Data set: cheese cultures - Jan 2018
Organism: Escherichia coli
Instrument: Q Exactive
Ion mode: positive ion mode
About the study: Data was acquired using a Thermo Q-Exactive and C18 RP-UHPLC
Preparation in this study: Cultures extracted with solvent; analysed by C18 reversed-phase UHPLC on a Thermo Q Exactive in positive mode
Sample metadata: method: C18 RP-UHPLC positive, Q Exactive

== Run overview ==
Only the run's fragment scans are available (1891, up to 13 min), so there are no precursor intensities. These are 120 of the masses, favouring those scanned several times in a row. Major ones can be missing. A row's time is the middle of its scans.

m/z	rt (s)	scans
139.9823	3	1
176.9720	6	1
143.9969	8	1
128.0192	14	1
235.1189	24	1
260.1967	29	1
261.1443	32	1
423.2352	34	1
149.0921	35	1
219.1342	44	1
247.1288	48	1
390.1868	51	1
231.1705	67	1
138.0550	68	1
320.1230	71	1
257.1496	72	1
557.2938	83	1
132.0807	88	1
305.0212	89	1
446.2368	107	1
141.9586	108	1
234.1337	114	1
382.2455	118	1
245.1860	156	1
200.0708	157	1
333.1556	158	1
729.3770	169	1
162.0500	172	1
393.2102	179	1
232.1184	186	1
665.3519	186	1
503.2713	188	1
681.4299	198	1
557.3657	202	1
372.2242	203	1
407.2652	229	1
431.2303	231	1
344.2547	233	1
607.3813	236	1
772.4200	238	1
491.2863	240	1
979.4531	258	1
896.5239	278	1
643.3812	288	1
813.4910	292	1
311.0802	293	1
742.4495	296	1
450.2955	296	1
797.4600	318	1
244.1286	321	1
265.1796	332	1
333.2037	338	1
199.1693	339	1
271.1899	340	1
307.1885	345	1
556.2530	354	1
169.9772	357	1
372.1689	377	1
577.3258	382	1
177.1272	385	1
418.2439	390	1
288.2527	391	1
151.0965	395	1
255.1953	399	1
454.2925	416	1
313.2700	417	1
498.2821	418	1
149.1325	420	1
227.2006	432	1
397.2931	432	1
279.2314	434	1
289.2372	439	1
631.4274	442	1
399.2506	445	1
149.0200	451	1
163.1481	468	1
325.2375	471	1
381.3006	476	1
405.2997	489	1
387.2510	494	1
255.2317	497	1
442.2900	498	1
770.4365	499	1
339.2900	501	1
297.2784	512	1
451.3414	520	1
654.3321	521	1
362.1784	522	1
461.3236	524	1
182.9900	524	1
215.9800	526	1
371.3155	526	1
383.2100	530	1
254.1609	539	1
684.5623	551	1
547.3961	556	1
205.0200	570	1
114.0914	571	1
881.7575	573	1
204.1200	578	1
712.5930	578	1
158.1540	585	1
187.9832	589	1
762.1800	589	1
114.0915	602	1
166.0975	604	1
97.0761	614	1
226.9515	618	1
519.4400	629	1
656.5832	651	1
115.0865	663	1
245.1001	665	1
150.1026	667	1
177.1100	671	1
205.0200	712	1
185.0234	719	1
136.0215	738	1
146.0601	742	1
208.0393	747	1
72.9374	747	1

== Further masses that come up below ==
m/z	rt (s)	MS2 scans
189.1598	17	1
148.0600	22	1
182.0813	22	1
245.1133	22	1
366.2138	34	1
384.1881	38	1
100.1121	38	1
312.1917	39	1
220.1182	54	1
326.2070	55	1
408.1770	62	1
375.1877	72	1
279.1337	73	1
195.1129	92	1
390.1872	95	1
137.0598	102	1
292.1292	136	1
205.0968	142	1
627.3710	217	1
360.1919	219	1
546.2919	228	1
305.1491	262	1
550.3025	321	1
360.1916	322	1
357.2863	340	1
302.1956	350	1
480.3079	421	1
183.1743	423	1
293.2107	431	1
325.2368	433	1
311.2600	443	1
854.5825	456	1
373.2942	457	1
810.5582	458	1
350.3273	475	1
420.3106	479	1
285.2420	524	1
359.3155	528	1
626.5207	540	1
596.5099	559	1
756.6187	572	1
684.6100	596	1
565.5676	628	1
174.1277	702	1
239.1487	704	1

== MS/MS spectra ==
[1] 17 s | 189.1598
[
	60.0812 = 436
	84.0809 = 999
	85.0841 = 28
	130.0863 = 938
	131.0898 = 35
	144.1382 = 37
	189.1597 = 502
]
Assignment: Nepsilon,nepsilon,nepsilon-trimethyllysine, C9H20N2O2, [M+H]+, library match (level 2). SMILES [N+](C)(C)(C)CCCCC(N)C(=O)[O-].
Fragment ions:
189.1597 = C9H21N2O2+ precursor
144.1382 = C8H18NO+
130.0863 = C6H12NO2+
84.0809 = C5H10N+
60.0812 = C3H10N+ protonated trimethylamine

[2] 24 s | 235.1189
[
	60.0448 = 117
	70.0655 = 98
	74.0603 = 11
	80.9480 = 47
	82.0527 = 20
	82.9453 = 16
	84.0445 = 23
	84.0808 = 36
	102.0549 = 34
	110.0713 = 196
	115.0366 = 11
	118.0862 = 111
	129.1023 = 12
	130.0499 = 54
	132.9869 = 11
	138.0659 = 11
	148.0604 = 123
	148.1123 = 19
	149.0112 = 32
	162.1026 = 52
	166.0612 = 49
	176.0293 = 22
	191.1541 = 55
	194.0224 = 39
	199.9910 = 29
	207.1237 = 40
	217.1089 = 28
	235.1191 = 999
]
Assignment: Likely Cyclo(his-pro), O=C1C(Cc2cnc[nH]2)N=C(O)C2CCCN12 (C11H14N4O2, [M+H]+). Confidence 0.73. Likely class: Carboxylic acids and derivatives.
Fragment ions:
235.1191 = C11H15N4O2+ precursor
217.1089 = C11H13N4O+
207.1237 = C10H15N4O+
166.0612 = C7H8N3O2+
162.1026 = C9H12N3+
148.1123 = C10H14N+
138.0659 = C6H8N3O+
118.0862 = C5H12NO2+
110.0713 = C5H8N3+ histidine immonium
102.0549 = C4H8NO2+
84.0808 = C5H10N+
84.0445 = C4H6NO+
74.0603 = C3H8NO+
70.0655 = C4H8N+ pyrrolinium (proline/pyrrolidine immonium)
60.0448 = C2H6NO+
Structure candidates for C11H14N4O2 [M+H]+, most likely first:
Cyclo(his-pro), O=C1C(Cc2cnc[nH]2)N=C(O)C2CCCN12 73%
other 27%

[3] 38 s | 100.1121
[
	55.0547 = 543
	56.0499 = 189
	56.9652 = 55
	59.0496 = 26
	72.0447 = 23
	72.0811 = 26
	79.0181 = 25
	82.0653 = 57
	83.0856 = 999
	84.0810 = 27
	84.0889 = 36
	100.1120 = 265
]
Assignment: Likely Cyclohexylamine, NC1CCCCC1 (C6H13N, [M+H]+). Confidence 0.79. Likely class: Organonitrogen compounds.
Fragment ions:
100.1120 = C6H14N+ precursor
83.0856 = C6H11+
56.0499 = C3H6N+
55.0547 = C4H7+
Structure candidates for C6H13N [M+H]+, most likely first:
Cyclohexylamine, NC1CCCCC1 79%
other 21%

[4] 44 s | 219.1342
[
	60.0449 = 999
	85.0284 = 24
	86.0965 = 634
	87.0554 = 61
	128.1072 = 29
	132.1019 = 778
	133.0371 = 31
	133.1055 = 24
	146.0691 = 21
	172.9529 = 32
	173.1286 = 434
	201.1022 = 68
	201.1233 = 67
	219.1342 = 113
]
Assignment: Neutral formula C9H18N2O4 ([M+H]+); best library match Serylleucine, SMILES CC(C)CC(NC(=O)C(N)CO)C(=O)O. A positional isomer or stereoisomer could give the same spectrum.
Fragment ions:
219.1342 = C9H19N2O4+ precursor
201.1233 = C9H17N2O3+
173.1286 = C8H17N2O2+
132.1019 = C6H14NO2+
128.1072 = C7H14NO+
87.0554 = C3H7N2O+
86.0965 = C5H12N+
60.0449 = C2H6NO+

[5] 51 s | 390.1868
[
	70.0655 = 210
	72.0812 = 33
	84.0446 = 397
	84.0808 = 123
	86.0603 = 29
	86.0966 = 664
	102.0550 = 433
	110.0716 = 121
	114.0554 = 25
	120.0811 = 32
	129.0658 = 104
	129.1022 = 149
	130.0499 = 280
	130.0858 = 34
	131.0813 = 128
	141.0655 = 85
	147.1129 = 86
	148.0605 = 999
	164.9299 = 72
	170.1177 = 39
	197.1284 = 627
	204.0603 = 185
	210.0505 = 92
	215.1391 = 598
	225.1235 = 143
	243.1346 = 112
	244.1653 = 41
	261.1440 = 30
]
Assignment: [M+H]+ of C16H27N3O8; a weak lead is Glu-Leu-Glu, CC(C)CC(NC(=O)C(N)CCC(=O)O)C(=O)NC(CCC(=O)O)C(=O)O or something close to it. Confidence 0.61.
Fragment ions:
244.1653 = C11H22N3O3+
243.1346 = C11H19N2O4+
225.1235 = C11H17N2O3+
215.1391 = C10H19N2O3+
210.0505 = C8H8N3O4+
197.1284 = C10H17N2O2+
148.0605 = C5H10NO4+
147.1129 = C6H15N2O2+
141.0655 = C6H9N2O2+
131.0813 = C5H11N2O2+
130.0499 = C5H8NO3+
129.1022 = C6H13N2O+
129.0658 = C5H9N2O2+
110.0716 = C5H8N3+
102.0550 = C4H8NO2+
86.0966 = C5H12N+
84.0808 = C5H10N+
84.0446 = C4H6NO+
70.0655 = C4H8N+

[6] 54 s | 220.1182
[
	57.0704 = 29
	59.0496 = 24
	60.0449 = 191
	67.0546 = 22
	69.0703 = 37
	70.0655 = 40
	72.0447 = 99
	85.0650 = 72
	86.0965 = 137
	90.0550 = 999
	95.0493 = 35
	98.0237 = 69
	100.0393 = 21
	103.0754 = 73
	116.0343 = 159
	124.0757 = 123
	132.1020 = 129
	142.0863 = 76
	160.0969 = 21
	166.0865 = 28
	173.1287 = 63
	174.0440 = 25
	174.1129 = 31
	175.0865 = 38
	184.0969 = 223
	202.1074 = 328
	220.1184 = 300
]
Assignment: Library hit: pantothenic acid; C9H17NO5; [M+H]+; CC(C)(CO)C(O)C(=O)NCCC(=O)O. Stereochemistry is not determined.
Fragment ions:
220.1184 = C9H18NO5+ precursor
202.1074 = C9H16NO4+
184.0969 = C9H14NO3+
174.1129 = C8H16NO3+
166.0865 = C9H12NO2+
160.0969 = C7H14NO3+ from *CNC(=O)C(O)C(C)(C)CO
142.0863 = C7H12NO2+
124.0757 = C7H10NO+
116.0343 = C4H6NO3+ from *C(=O)NCCC(=O)O
103.0754 = C5H11O2+ from *C(O)C(C)(C)CO
100.0393 = C4H6NO2+
98.0237 = C4H4NO2+
95.0493 = C6H7O+
90.0550 = C3H8NO2+
86.0965 = C5H12N+
85.0650 = C5H9O+
72.0447 = C3H6NO+
69.0703 = C5H9+
67.0546 = C5H7+
59.0496 = C3H7O+
57.0704 = C4H9+

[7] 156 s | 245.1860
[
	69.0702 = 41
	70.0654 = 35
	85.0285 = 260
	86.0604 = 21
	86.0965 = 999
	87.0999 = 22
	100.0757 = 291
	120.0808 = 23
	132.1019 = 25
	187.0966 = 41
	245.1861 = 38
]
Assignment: [M+H]+ of C12H24N2O3; a weak lead is Leucylleucine, CC(C)CC(N)C(=O)NC(CC(C)C)C(=O)O or something close to it. Confidence 0.54.
Fragment ions:
245.1861 = C12H25N2O3+ precursor
100.0757 = C5H10NO+
86.0965 = C5H12N+
85.0285 = C4H5O2+
69.0702 = C5H9+

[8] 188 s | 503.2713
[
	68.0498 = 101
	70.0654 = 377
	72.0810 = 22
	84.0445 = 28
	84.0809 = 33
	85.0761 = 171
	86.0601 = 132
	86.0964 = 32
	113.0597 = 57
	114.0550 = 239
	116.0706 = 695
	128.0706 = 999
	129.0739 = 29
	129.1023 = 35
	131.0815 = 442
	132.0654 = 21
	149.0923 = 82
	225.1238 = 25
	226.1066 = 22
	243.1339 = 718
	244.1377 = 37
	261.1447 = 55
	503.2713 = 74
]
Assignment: [M+H]+ of C22H38N4O9; best candidate, uncertain: CC(=CC(=O)N(O)CCCC(N)C(=O)OCCC(C)=CC(=O)N(O)CCCC(N)C(=O)O)CCO. Confidence 0.52.
Fragment ions:
503.2713 = C22H39N4O9+ precursor
261.1447 = C11H21N2O5+
243.1339 = C11H19N2O4+
149.0923 = C5H13N2O3+
131.0815 = C5H11N2O2+
128.0706 = C6H10NO2+
116.0706 = C5H10NO2+
114.0550 = C5H8NO2+
113.0597 = C6H9O2+
86.0601 = C4H8NO+
85.0761 = C4H9N2+
70.0654 = C4H8N+
68.0498 = C4H6N+
Structure candidates for C22H38N4O9 [M+H]+, most likely first:
CC(=CC(=O)N(O)CCCC(N)C(=O)OCCC(C)=CC(=O)N(O)CCCC(N)C(=O)O)CCO 52%
CC(=CC(=O)N(O)CCCC(N)C(=O)NC(CCCN(O)C(=O)C=C(C)CCO)C(=O)O)CCO (in silico) 3%
other 45%

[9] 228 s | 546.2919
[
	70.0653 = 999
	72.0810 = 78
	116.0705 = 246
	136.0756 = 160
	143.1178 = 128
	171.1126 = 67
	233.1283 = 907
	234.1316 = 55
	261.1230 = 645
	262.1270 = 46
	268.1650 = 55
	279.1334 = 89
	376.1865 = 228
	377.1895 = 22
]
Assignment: [M+H]+ of C27H39N5O7; a weak lead is CC(N)C(=O)NC(C(=O)N1CCCC1C(=O)NC(Cc1ccc(O)cc1)C(=O)N1CCCC1C(=O)O)C(C)C or something close to it. Confidence 0.57.
Fragment ions:
376.1865 = C19H26N3O5+
279.1334 = C14H19N2O4+
268.1650 = C13H22N3O3+
261.1230 = C14H17N2O3+
233.1283 = C13H17N2O2+
171.1126 = C8H15N2O2+
143.1178 = C7H15N2O+
136.0756 = C8H10NO+
116.0705 = C5H10NO2+
72.0810 = C4H10N+
70.0653 = C4H8N+

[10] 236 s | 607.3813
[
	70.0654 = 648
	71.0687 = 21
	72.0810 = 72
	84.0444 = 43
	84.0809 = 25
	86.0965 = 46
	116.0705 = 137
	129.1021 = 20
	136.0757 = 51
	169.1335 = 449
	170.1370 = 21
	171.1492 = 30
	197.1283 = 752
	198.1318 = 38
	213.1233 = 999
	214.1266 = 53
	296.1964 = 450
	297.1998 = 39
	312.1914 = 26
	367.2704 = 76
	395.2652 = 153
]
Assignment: [M+H]+ of C30H50N6O7; a weak lead is CC(C)C(NC(=O)C1CCCN1)C(=O)NC(C(=O)NC(C(=O)N1CCCC1C(=O)N1CCCC1C(=O)O)C(C)C)C(C)C or something close to it. Confidence 0.62. Likely class: Polypeptides.
Fragment ions:
395.2652 = C20H35N4O4+
296.1964 = C15H26N3O3+
213.1233 = C10H17N2O3+
197.1283 = C10H17N2O2+
169.1335 = C9H17N2O+
136.0757 = C8H10NO+
116.0705 = C5H10NO2+
86.0965 = C5H12N+
84.0444 = C4H6NO+
72.0810 = C4H10N+
70.0654 = C4H8N+

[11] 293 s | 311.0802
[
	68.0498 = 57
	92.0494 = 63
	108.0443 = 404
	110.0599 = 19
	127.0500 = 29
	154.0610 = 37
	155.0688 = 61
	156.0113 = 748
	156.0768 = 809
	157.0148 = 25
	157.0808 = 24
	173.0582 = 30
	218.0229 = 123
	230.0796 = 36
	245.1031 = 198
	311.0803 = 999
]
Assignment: [M+H]+ of Sulfadimethoxine (C12H14N4O4S); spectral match. O(C)c1cc(NS(=O)(=O)c2ccc(N)cc2)nc(OC)n1 Alternative with the same formula: Sulfadoxine (COc1ncnc(NS(=O)(=O)c2ccc(N)cc2)c1OC).
Fragment ions:
311.0803 = C12H15N4O4S+ precursor
245.1031 = C12H13N4O2+
218.0229 = C6H8N3O4S+
156.0768 = C6H10N3O2+
156.0113 = C6H6NO2S+
154.0610 = C6H8N3O2+
127.0500 = C5H7N2O2+
110.0599 = C6H8NO+
108.0443 = C6H6NO+
92.0494 = C6H6N+

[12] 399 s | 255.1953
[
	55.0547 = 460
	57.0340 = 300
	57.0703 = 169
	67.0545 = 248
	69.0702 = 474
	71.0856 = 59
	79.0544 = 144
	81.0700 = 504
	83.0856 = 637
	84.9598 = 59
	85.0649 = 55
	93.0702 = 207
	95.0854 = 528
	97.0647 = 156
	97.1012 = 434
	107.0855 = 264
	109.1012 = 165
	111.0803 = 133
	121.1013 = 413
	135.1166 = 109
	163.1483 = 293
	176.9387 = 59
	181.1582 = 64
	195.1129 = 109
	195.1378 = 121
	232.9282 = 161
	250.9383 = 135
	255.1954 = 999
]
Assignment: [M+H-H2O]+ of C15H28O4; a weak lead is 14-methoxy-14-oxotetradecanoic acid, COC(=O)CCCCCCCCCCCCC(=O)O or something close to it. Confidence 0.51.
Fragment ions:
255.1954 = C15H27O3+ precursor
195.1378 = C12H19O2+
181.1582 = C12H21O+
163.1483 = C12H19+
135.1166 = C10H15+
121.1013 = C9H13+
111.0803 = C7H11O+
109.1012 = C8H13+
107.0855 = C8H11+
97.1012 = C7H13+
97.0647 = C6H9O+
95.0854 = C7H11+
93.0702 = C7H9+
85.0649 = C5H9O+
83.0856 = C6H11+
81.0700 = C6H9+
79.0544 = C6H7+
71.0856 = C5H11+
69.0702 = C5H9+
67.0545 = C5H7+
57.0703 = C4H9+
57.0340 = C3H5O+
55.0547 = C4H7+
Structure candidates for C15H28O4 [M+H-H2O]+, most likely first:
14-methoxy-14-oxotetradecanoic acid, COC(=O)CCCCCCCCCCCCC(=O)O 37%
other 63%

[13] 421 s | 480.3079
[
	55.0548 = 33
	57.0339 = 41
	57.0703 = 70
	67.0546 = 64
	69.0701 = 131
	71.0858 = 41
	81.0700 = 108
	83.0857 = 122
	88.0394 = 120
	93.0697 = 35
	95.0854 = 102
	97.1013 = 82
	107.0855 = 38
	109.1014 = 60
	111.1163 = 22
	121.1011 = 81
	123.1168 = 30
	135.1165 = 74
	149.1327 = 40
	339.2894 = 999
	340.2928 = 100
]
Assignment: Lipid: LPE 18:1 (C23H46NO7P, [M+H]+). Double-bond position and branching are not determined.
Fragment ions:
339.2894 = C21H39O3+
149.1327 = C11H17+
135.1165 = C10H15+
121.1011 = C9H13+
109.1014 = C8H13+
97.1013 = C7H13+
95.0854 = C7H11+
88.0394 = C3H6NO2+
83.0857 = C6H11+
81.0700 = C6H9+
71.0858 = C5H11+
69.0701 = C5H9+
67.0546 = C5H7+
57.0703 = C4H9+
57.0339 = C3H5O+

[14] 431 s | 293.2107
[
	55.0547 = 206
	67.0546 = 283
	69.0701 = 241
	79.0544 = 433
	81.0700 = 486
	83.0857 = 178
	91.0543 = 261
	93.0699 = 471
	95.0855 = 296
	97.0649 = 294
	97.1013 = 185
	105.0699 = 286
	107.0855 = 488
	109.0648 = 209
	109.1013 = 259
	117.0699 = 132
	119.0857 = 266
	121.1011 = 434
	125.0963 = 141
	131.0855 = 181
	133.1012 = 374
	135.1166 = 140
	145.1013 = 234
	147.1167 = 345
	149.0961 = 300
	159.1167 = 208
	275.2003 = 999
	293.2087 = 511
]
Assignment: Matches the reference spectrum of FA 18:2;O3: C18H32O5, ion [M+H-2H2O]+.
Fragment ions:
293.2087 = C18H29O3+ precursor
275.2003 = C18H27O2+
159.1167 = C12H15+
149.0961 = C10H13O+
147.1167 = C11H15+
145.1013 = C11H13+
135.1166 = C10H15+
133.1012 = C10H13+
131.0855 = C10H11+
125.0963 = C8H13O+
121.1011 = C9H13+
119.0857 = C9H11+
117.0699 = C9H9+
109.1013 = C8H13+
109.0648 = C7H9O+
107.0855 = C8H11+
105.0699 = C8H9+
97.1013 = C7H13+
97.0649 = C6H9O+
95.0855 = C7H11+
93.0699 = C7H9+
91.0543 = C7H7+
83.0857 = C6H11+
81.0700 = C6H9+
79.0544 = C6H7+
69.0701 = C5H9+
67.0546 = C5H7+
55.0547 = C4H7+

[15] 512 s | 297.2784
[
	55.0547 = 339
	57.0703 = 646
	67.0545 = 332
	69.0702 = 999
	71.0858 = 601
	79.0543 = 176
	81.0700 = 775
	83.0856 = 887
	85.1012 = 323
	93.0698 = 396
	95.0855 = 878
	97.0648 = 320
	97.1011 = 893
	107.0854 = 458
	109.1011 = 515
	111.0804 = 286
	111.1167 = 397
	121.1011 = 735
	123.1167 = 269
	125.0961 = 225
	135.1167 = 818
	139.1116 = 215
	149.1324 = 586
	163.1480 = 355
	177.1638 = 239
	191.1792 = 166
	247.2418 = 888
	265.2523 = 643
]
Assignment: A weak lead: FA 18:1 methyl ester, C19H36O2, [M+H]+. Confidence 0.65.
Fragment ions:
265.2523 = C18H33O+
247.2418 = C18H31+
163.1480 = C12H19+
149.1324 = C11H17+
139.1116 = C9H15O+
135.1167 = C10H15+
125.0961 = C8H13O+
123.1167 = C9H15+
121.1011 = C9H13+
111.1167 = C8H15+
111.0804 = C7H11O+
109.1011 = C8H13+
107.0854 = C8H11+
97.1011 = C7H13+
97.0648 = C6H9O+
95.0855 = C7H11+
93.0698 = C7H9+
85.1012 = C6H13+
83.0856 = C6H11+
81.0700 = C6H9+
79.0543 = C6H7+
71.0858 = C5H11+
69.0702 = C5H9+
67.0545 = C5H7+
57.0703 = C4H9+
55.0547 = C4H7+

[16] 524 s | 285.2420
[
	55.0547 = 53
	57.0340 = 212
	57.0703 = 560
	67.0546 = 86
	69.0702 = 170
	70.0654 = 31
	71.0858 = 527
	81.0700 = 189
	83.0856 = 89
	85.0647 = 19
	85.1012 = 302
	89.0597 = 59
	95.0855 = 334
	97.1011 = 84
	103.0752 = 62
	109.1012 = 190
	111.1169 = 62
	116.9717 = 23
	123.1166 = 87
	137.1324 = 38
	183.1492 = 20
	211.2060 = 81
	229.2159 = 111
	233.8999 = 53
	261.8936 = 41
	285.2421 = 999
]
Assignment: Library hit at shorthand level: MG 14:0 | C17H34O4 | [M+H-H2O]+. The spectrum gives chain length, not branching or attachment site.
Fragment ions:
285.2421 = C17H33O3+ precursor
229.2159 = C14H29O2+
211.2060 = C14H27O+
137.1324 = C10H17+
123.1166 = C9H15+
111.1169 = C8H15+
109.1012 = C8H13+
103.0752 = C5H11O2+
97.1011 = C7H13+
95.0855 = C7H11+
85.1012 = C6H13+
85.0647 = C5H9O+
83.0856 = C6H11+
81.0700 = C6H9+
71.0858 = C5H11+
69.0702 = C5H9+
67.0546 = C5H7+
57.0703 = C4H9+
57.0340 = C3H5O+
55.0547 = C4H7+

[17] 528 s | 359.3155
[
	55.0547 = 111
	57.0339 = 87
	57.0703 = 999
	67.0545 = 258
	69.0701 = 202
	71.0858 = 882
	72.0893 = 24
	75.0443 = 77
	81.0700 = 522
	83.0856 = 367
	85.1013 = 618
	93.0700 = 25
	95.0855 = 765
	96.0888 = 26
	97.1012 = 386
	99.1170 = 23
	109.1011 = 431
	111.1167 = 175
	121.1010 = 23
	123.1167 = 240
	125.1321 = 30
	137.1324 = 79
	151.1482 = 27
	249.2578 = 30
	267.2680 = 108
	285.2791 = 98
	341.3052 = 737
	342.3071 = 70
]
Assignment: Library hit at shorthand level: MG 18:0 | C21H42O4 | [M+H]+.
Fragment ions:
341.3052 = C21H41O3+
285.2791 = C18H37O2+
267.2680 = C18H35O+
249.2578 = C18H33+
151.1482 = C11H19+
137.1324 = C10H17+
125.1321 = C9H17+
123.1167 = C9H15+
121.1010 = C9H13+
111.1167 = C8H15+
109.1011 = C8H13+
99.1170 = C7H15+
97.1012 = C7H13+
95.0855 = C7H11+
85.1013 = C6H13+
83.0856 = C6H11+
81.0700 = C6H9+
75.0443 = C3H7O2+
71.0858 = C5H11+
69.0701 = C5H9+
67.0545 = C5H7+
57.0703 = C4H9+
57.0339 = C3H5O+
55.0547 = C4H7+

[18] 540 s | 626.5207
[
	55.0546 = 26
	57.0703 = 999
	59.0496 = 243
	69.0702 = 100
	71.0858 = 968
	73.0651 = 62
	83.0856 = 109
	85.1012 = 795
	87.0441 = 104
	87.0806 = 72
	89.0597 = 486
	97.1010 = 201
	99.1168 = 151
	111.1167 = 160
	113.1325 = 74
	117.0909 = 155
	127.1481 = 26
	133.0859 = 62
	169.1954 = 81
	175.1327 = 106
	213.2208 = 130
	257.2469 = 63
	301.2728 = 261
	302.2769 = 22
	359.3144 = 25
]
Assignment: [M+NH4]+ of C33H68O9; a weak lead is CCCCCCCCCCCCCCOCC(C)OCC(C)OCC(C)OCCOCCOCCOCCOCCO or something close to it. Confidence 0.51.
Fragment ions:
301.2728 = C18H37O3+
257.2469 = C16H33O2+
213.2208 = C14H29O+
175.1327 = C9H19O3+
169.1954 = C12H25+
117.0909 = C6H13O2+
113.1325 = C8H17+
111.1167 = C8H15+
99.1168 = C7H15+
97.1010 = C7H13+
87.0806 = C5H11O+
87.0441 = C4H7O2+
85.1012 = C6H13+
83.0856 = C6H11+
73.0651 = C4H9O+
71.0858 = C5H11+
69.0702 = C5H9+
59.0496 = C3H7O+
57.0703 = C4H9+

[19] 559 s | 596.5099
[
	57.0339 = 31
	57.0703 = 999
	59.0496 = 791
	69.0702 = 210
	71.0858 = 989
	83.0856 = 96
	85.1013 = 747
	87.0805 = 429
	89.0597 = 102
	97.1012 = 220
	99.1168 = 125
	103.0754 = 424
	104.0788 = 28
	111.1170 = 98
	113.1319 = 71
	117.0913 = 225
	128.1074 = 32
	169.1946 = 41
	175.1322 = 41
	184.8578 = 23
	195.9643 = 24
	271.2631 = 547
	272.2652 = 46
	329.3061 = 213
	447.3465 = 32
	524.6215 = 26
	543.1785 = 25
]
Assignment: [M+NH4]+ of C32H66O8; a weak lead is CCCCCCCCCCCCCOCC(C)OCC(C)OCC(C)OCC(C)OCC(C)OCCOCCO or something close to it. Confidence 0.51.
Fragment ions:
271.2631 = C17H35O2+
175.1322 = C9H19O3+
169.1946 = C12H25+
117.0913 = C6H13O2+
113.1319 = C8H17+
111.1170 = C8H15+
103.0754 = C5H11O2+
99.1168 = C7H15+
97.1012 = C7H13+
87.0805 = C5H11O+
85.1013 = C6H13+
83.0856 = C6H11+
71.0858 = C5H11+
69.0702 = C5H9+
59.0496 = C3H7O+
57.0703 = C4H9+
Structure candidates for C32H66O8 [M+NH4]+, most likely first:
CCCCCCCCCCCCCOCC(C)OCC(C)OCC(C)OCC(C)OCC(C)OCCOCCO 25%
CCCCCCCCCCCCCCOCC(C)OCC(C)OCC(C)OCC(C)OCCOCCOCCO 3%
other 72%

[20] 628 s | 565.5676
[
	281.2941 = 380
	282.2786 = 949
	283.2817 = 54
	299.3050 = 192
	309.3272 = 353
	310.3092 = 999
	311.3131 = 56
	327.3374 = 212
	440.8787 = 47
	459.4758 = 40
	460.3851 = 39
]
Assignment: [M+H]+ of C36H72N2O2; probably N-[2-(hexadecanoylamino)ethyl]octadecanamide, CCCCCCCCCCCCCCCCCC(=O)NCCNC(=O)CCCCCCCCCCCCCCC or a near isomer. Confidence 0.73.
Fragment ions:
327.3374 = C20H43N2O+
310.3092 = C20H40NO+
309.3272 = C20H41N2+
299.3050 = C18H39N2O+
282.2786 = C18H36NO+
281.2941 = C18H37N2+

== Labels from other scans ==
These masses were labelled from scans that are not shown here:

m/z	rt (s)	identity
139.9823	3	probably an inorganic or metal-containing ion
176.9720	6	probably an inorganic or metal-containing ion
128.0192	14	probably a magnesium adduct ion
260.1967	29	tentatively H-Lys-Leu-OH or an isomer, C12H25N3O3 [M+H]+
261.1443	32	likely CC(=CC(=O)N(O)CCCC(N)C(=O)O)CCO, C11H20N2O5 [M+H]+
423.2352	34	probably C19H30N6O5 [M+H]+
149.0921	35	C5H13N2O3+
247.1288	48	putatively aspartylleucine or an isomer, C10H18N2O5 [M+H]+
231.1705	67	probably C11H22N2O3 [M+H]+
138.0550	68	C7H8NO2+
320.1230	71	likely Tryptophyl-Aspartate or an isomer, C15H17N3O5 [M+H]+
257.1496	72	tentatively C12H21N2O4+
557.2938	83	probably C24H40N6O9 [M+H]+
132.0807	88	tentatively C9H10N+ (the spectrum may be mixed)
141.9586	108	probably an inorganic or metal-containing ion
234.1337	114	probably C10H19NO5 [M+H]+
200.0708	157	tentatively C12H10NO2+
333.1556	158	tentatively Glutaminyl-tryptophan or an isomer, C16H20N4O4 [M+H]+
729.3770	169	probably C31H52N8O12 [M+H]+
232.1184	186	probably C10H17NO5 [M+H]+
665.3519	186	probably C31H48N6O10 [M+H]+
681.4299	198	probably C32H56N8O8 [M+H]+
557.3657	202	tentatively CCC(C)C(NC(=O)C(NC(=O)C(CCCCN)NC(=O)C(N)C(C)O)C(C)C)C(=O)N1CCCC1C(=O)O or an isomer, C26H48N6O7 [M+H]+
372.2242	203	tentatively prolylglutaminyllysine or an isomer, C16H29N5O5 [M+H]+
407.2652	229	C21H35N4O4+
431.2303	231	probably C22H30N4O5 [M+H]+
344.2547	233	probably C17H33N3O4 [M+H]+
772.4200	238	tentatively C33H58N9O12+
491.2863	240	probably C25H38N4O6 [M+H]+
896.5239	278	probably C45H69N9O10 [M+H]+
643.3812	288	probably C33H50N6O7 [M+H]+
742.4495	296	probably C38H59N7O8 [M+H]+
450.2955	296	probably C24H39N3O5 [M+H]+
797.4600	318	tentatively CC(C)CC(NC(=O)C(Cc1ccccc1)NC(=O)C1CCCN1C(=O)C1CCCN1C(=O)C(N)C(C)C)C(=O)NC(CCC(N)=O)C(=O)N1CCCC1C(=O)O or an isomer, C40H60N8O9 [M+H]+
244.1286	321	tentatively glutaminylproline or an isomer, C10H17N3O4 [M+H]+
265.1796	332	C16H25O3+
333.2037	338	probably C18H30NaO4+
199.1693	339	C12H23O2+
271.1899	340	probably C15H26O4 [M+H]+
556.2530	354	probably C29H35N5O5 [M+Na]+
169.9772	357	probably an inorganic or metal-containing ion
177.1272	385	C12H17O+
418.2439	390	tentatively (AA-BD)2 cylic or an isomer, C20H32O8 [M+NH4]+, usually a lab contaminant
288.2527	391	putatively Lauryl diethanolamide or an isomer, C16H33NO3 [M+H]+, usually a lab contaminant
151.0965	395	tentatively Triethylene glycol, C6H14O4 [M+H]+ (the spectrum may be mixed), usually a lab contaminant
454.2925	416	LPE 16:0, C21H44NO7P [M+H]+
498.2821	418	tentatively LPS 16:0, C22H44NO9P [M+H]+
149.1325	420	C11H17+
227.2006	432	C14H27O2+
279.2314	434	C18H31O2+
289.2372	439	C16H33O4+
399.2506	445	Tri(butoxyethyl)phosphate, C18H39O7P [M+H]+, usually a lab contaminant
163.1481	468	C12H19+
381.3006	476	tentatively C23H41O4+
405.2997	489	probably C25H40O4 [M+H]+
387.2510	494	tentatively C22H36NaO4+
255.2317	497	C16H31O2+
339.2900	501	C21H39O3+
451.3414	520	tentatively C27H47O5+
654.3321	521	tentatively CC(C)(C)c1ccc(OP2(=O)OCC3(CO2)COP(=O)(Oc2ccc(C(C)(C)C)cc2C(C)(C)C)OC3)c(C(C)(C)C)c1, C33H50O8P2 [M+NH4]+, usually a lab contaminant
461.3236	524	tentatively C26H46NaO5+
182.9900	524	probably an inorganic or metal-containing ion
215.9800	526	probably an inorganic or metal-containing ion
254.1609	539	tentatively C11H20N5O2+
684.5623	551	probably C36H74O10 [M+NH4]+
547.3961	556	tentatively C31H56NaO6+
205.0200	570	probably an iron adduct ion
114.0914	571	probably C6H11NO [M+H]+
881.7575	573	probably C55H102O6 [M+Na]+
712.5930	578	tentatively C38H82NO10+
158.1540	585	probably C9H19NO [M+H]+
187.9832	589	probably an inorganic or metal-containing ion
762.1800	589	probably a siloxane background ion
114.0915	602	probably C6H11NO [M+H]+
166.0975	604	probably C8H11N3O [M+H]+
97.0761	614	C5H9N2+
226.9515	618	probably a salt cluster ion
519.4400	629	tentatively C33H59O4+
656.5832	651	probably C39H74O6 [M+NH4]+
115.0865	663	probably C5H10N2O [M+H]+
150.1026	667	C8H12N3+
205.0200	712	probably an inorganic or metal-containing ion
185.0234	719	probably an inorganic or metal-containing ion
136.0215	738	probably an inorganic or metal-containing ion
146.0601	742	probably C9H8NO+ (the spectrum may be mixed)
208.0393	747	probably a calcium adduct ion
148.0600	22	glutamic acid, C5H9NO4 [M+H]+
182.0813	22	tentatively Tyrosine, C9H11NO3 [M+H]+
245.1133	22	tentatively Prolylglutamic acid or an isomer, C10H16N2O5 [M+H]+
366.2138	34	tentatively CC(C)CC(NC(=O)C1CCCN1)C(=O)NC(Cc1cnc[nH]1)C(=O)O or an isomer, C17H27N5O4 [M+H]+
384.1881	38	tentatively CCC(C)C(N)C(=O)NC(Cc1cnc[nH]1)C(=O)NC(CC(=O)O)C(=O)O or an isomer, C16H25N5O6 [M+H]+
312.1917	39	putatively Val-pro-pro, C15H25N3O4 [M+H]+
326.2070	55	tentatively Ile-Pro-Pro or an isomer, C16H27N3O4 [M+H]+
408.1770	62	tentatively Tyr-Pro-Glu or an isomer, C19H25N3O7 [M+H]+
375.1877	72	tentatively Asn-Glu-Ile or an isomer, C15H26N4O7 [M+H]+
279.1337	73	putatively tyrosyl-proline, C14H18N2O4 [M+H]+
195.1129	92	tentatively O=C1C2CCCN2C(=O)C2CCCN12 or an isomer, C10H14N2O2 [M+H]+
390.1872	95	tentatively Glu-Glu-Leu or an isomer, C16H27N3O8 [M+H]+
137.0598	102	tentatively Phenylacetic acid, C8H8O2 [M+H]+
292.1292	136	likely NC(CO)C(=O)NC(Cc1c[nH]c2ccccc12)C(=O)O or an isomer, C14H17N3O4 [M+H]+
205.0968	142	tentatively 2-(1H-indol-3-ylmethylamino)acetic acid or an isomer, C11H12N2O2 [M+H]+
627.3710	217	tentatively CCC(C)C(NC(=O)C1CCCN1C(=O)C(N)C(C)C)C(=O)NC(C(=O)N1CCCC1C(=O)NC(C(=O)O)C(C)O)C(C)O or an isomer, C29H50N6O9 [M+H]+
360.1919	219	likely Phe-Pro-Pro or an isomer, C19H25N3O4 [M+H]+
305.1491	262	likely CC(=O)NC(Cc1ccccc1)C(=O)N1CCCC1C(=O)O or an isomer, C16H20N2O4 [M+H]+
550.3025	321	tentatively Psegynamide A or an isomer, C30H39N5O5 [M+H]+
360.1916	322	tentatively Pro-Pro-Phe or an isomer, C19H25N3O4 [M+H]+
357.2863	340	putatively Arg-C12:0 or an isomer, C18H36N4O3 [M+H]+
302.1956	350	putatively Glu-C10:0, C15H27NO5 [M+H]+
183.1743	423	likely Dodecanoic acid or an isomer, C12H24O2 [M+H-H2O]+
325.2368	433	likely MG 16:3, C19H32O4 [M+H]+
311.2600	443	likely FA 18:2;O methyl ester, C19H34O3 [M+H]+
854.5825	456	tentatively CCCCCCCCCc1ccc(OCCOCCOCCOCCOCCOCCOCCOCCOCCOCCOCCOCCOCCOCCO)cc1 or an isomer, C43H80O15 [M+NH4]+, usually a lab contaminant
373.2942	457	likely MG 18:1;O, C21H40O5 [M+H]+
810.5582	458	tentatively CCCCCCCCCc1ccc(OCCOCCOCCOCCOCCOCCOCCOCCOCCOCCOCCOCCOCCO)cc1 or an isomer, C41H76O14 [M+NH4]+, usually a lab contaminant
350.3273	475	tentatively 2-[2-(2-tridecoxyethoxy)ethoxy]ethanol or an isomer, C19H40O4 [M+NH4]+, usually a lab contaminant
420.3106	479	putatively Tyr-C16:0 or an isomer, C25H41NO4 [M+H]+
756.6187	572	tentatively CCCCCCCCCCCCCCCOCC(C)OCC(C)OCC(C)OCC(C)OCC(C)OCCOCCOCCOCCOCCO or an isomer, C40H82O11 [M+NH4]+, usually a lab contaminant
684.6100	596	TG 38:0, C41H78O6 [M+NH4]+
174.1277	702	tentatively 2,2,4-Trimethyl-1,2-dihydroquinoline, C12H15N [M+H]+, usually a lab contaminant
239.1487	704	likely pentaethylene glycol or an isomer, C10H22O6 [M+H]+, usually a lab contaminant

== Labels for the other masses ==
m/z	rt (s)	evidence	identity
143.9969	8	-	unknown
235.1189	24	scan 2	likely Cyclo(his-pro), C11H14N4O2 [M+H]+
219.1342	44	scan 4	putatively Serylleucine or an isomer, C9H18N2O4 [M+H]+
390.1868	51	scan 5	tentatively Glu-Leu-Glu or an isomer, C16H27N3O8 [M+H]+
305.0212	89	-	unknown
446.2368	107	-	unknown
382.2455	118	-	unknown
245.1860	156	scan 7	tentatively Leucylleucine or an isomer, C12H24N2O3 [M+H]+
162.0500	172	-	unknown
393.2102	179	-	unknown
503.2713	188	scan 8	tentatively CC(=CC(=O)N(O)CCCC(N)C(=O)OCCC(C)=CC(=O)N(O)CCCC(N)C(=O)O)CCO, C22H38N4O9 [M+H]+
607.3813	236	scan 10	tentatively CC(C)C(NC(=O)C1CCCN1)C(=O)NC(C(=O)NC(C(=O)N1CCCC1C(=O)N1CCCC1C(=O)O)C(C)C)C(C)C or an isomer, C30H50N6O7 [M+H]+
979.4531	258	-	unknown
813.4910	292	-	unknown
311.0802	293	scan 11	putatively Sulfadimethoxine or an isomer, C12H14N4O4S [M+H]+, often an added standard
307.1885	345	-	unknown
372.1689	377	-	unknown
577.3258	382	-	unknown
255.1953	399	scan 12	tentatively 14-methoxy-14-oxotetradecanoic acid or an isomer, C15H28O4 [M+H-H2O]+
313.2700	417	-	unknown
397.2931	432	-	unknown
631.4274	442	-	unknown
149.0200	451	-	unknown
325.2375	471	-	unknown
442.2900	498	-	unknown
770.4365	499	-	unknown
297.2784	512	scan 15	tentatively FA 18:1 methyl ester, C19H36O2 [M+H]+
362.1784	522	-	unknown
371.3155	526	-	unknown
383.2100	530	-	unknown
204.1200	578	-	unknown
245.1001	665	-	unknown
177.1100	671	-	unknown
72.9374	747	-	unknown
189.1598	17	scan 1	putatively Nepsilon,nepsilon,nepsilon-trimethyllysine, C9H20N2O2 [M+H]+
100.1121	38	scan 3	likely Cyclohexylamine, C6H13N [M+H]+, usually a lab contaminant
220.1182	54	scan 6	putatively pantothenic acid, C9H17NO5 [M+H]+
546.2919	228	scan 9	tentatively CC(N)C(=O)NC(C(=O)N1CCCC1C(=O)NC(Cc1ccc(O)cc1)C(=O)N1CCCC1C(=O)O)C(C)C or an isomer, C27H39N5O7 [M+H]+
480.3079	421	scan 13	LPE 18:1, C23H46NO7P [M+H]+
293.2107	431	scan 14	putatively FA 18:2;O3, C18H32O5 [M+H-2H2O]+
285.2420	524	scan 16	putatively MG 14:0, C17H34O4 [M+H-H2O]+
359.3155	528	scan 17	putatively MG 18:0, C21H42O4 [M+H]+
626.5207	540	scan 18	tentatively CCCCCCCCCCCCCCOCC(C)OCC(C)OCC(C)OCCOCCOCCOCCOCCO or an isomer, C33H68O9 [M+NH4]+, usually a lab contaminant
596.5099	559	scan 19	tentatively CCCCCCCCCCCCCOCC(C)OCC(C)OCC(C)OCC(C)OCC(C)OCCOCCO or an isomer, C32H66O8 [M+NH4]+, usually a lab contaminant
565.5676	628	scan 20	likely N-[2-(hexadecanoylamino)ethyl]octadecanamide or an isomer, C36H72N2O2 [M+H]+, usually a lab contaminant

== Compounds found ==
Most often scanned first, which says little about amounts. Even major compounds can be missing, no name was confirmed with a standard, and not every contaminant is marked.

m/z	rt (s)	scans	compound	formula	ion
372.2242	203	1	tentatively prolylglutaminyllysine or an isomer	C16H29N5O5	[M+H]+
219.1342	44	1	putatively Serylleucine or an isomer	C9H18N2O4	[M+H]+
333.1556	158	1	tentatively Glutaminyl-tryptophan or an isomer	C16H20N4O4	[M+H]+
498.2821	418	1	tentatively LPS 16:0	C22H44NO9P	[M+H]+
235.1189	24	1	likely Cyclo(his-pro)	C11H14N4O2	[M+H]+
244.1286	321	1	tentatively glutaminylproline or an isomer	C10H17N3O4	[M+H]+
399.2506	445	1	Tri(butoxyethyl)phosphate, usually a lab contaminant	C18H39O7P	[M+H]+
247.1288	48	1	putatively aspartylleucine or an isomer	C10H18N2O5	[M+H]+
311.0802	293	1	putatively Sulfadimethoxine or an isomer, often an added standard	C12H14N4O4S	[M+H]+
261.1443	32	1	likely CC(=CC(=O)N(O)CCCC(N)C(=O)O)CCO	C11H20N2O5	[M+H]+
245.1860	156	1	tentatively Leucylleucine or an isomer	C12H24N2O3	[M+H]+
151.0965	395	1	tentatively Triethylene glycol (the spectrum may be mixed), usually a lab contaminant	C6H14O4	[M+H]+
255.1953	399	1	tentatively 14-methoxy-14-oxotetradecanoic acid or an isomer	C15H28O4	[M+H-H2O]+
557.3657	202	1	tentatively CCC(C)C(NC(=O)C(NC(=O)C(CCCCN)NC(=O)C(N)C(C)O)C(C)C)C(=O)N1CCCC1C(=O)O or an isomer	C26H48N6O7	[M+H]+
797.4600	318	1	tentatively CC(C)CC(NC(=O)C(Cc1ccccc1)NC(=O)C1CCCN1C(=O)C1CCCN1C(=O)C(N)C(C)C)C(=O)NC(CCC(N)=O)C(=O)N1CCCC1C(=O)O or an isomer	C40H60N8O9	[M+H]+
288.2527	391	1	putatively Lauryl diethanolamide or an isomer, usually a lab contaminant	C16H33NO3	[M+H]+
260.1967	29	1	tentatively H-Lys-Leu-OH or an isomer	C12H25N3O3	[M+H]+
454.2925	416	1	LPE 16:0	C21H44NO7P	[M+H]+
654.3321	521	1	tentatively CC(C)(C)c1ccc(OP2(=O)OCC3(CO2)COP(=O)(Oc2ccc(C(C)(C)C)cc2C(C)(C)C)OC3)c(C(C)(C)C)c1, usually a lab contaminant	C33H50O8P2	[M+NH4]+
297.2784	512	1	tentatively FA 18:1 methyl ester	C19H36O2	[M+H]+
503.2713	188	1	tentatively CC(=CC(=O)N(O)CCCC(N)C(=O)OCCC(C)=CC(=O)N(O)CCCC(N)C(=O)O)CCO	C22H38N4O9	[M+H]+
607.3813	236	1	tentatively CC(C)C(NC(=O)C1CCCN1)C(=O)NC(C(=O)NC(C(=O)N1CCCC1C(=O)N1CCCC1C(=O)O)C(C)C)C(C)C or an isomer	C30H50N6O7	[M+H]+
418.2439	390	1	tentatively (AA-BD)2 cylic or an isomer, usually a lab contaminant	C20H32O8	[M+NH4]+
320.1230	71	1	likely Tryptophyl-Aspartate or an isomer	C15H17N3O5	[M+H]+
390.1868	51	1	tentatively Glu-Leu-Glu or an isomer	C16H27N3O8	[M+H]+
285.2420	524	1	putatively MG 14:0	C17H34O4	[M+H-H2O]+
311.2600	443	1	likely FA 18:2;O methyl ester	C19H34O3	[M+H]+
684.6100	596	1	TG 38:0	C41H78O6	[M+NH4]+
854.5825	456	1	tentatively CCCCCCCCCc1ccc(OCCOCCOCCOCCOCCOCCOCCOCCOCCOCCOCCOCCOCCOCCO)cc1 or an isomer, usually a lab contaminant	C43H80O15	[M+NH4]+
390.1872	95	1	tentatively Glu-Glu-Leu or an isomer	C16H27N3O8	[M+H]+
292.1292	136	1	likely NC(CO)C(=O)NC(Cc1c[nH]c2ccccc12)C(=O)O or an isomer	C14H17N3O4	[M+H]+
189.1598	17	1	putatively Nepsilon,nepsilon,nepsilon-trimethyllysine	C9H20N2O2	[M+H]+
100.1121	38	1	likely Cyclohexylamine, usually a lab contaminant	C6H13N	[M+H]+
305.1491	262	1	likely CC(=O)NC(Cc1ccccc1)C(=O)N1CCCC1C(=O)O or an isomer	C16H20N2O4	[M+H]+
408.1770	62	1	tentatively Tyr-Pro-Glu or an isomer	C19H25N3O7	[M+H]+
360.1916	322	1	tentatively Pro-Pro-Phe or an isomer	C19H25N3O4	[M+H]+
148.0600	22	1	glutamic acid	C5H9NO4	[M+H]+
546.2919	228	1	tentatively CC(N)C(=O)NC(C(=O)N1CCCC1C(=O)NC(Cc1ccc(O)cc1)C(=O)N1CCCC1C(=O)O)C(C)C or an isomer	C27H39N5O7	[M+H]+
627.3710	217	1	tentatively CCC(C)C(NC(=O)C1CCCN1C(=O)C(N)C(C)C)C(=O)NC(C(=O)N1CCCC1C(=O)NC(C(=O)O)C(C)O)C(C)O or an isomer	C29H50N6O9	[M+H]+
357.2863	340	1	putatively Arg-C12:0 or an isomer	C18H36N4O3	[M+H]+
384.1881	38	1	tentatively CCC(C)C(N)C(=O)NC(Cc1cnc[nH]1)C(=O)NC(CC(=O)O)C(=O)O or an isomer	C16H25N5O6	[M+H]+
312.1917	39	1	putatively Val-pro-pro	C15H25N3O4	[M+H]+
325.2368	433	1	likely MG 16:3	C19H32O4	[M+H]+
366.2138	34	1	tentatively CC(C)CC(NC(=O)C1CCCN1)C(=O)NC(Cc1cnc[nH]1)C(=O)O or an isomer	C17H27N5O4	[M+H]+
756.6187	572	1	tentatively CCCCCCCCCCCCCCCOCC(C)OCC(C)OCC(C)OCC(C)OCC(C)OCCOCCOCCOCCOCCO or an isomer, usually a lab contaminant	C40H82O11	[M+NH4]+
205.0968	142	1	tentatively 2-(1H-indol-3-ylmethylamino)acetic acid or an isomer	C11H12N2O2	[M+H]+
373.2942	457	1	likely MG 18:1;O	C21H40O5	[M+H]+
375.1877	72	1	tentatively Asn-Glu-Ile or an isomer	C15H26N4O7	[M+H]+
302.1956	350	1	putatively Glu-C10:0	C15H27NO5	[M+H]+
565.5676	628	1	likely N-[2-(hexadecanoylamino)ethyl]octadecanamide or an isomer, usually a lab contaminant	C36H72N2O2	[M+H]+
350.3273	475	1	tentatively 2-[2-(2-tridecoxyethoxy)ethoxy]ethanol or an isomer, usually a lab contaminant	C19H40O4	[M+NH4]+
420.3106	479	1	putatively Tyr-C16:0 or an isomer	C25H41NO4	[M+H]+
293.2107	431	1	putatively FA 18:2;O3	C18H32O5	[M+H-2H2O]+
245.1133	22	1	tentatively Prolylglutamic acid or an isomer	C10H16N2O5	[M+H]+
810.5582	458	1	tentatively CCCCCCCCCc1ccc(OCCOCCOCCOCCOCCOCCOCCOCCOCCOCCOCCOCCOCCO)cc1 or an isomer, usually a lab contaminant	C41H76O14	[M+NH4]+
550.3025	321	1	tentatively Psegynamide A or an isomer	C30H39N5O5	[M+H]+
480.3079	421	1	LPE 18:1	C23H46NO7P	[M+H]+
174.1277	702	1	tentatively 2,2,4-Trimethyl-1,2-dihydroquinoline, usually a lab contaminant	C12H15N	[M+H]+
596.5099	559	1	tentatively CCCCCCCCCCCCCOCC(C)OCC(C)OCC(C)OCC(C)OCC(C)OCCOCCO or an isomer, usually a lab contaminant	C32H66O8	[M+NH4]+
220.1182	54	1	putatively pantothenic acid	C9H17NO5	[M+H]+
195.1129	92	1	tentatively O=C1C2CCCN2C(=O)C2CCCN12 or an isomer	C10H14N2O2	[M+H]+
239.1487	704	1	likely pentaethylene glycol or an isomer, usually a lab contaminant	C10H22O6	[M+H]+
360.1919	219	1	likely Phe-Pro-Pro or an isomer	C19H25N3O4	[M+H]+
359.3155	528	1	putatively MG 18:0	C21H42O4	[M+H]+
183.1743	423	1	likely Dodecanoic acid or an isomer	C12H24O2	[M+H-H2O]+
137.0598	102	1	tentatively Phenylacetic acid	C8H8O2	[M+H]+
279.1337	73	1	putatively tyrosyl-proline	C14H18N2O4	[M+H]+
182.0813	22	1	tentatively Tyrosine	C9H11NO3	[M+H]+
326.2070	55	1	tentatively Ile-Pro-Pro or an isomer	C16H27N3O4	[M+H]+
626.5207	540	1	tentatively CCCCCCCCCCCCCCOCC(C)OCC(C)OCC(C)OCCOCCOCCOCCOCCO or an isomer, usually a lab contaminant	C33H68O9	[M+NH4]+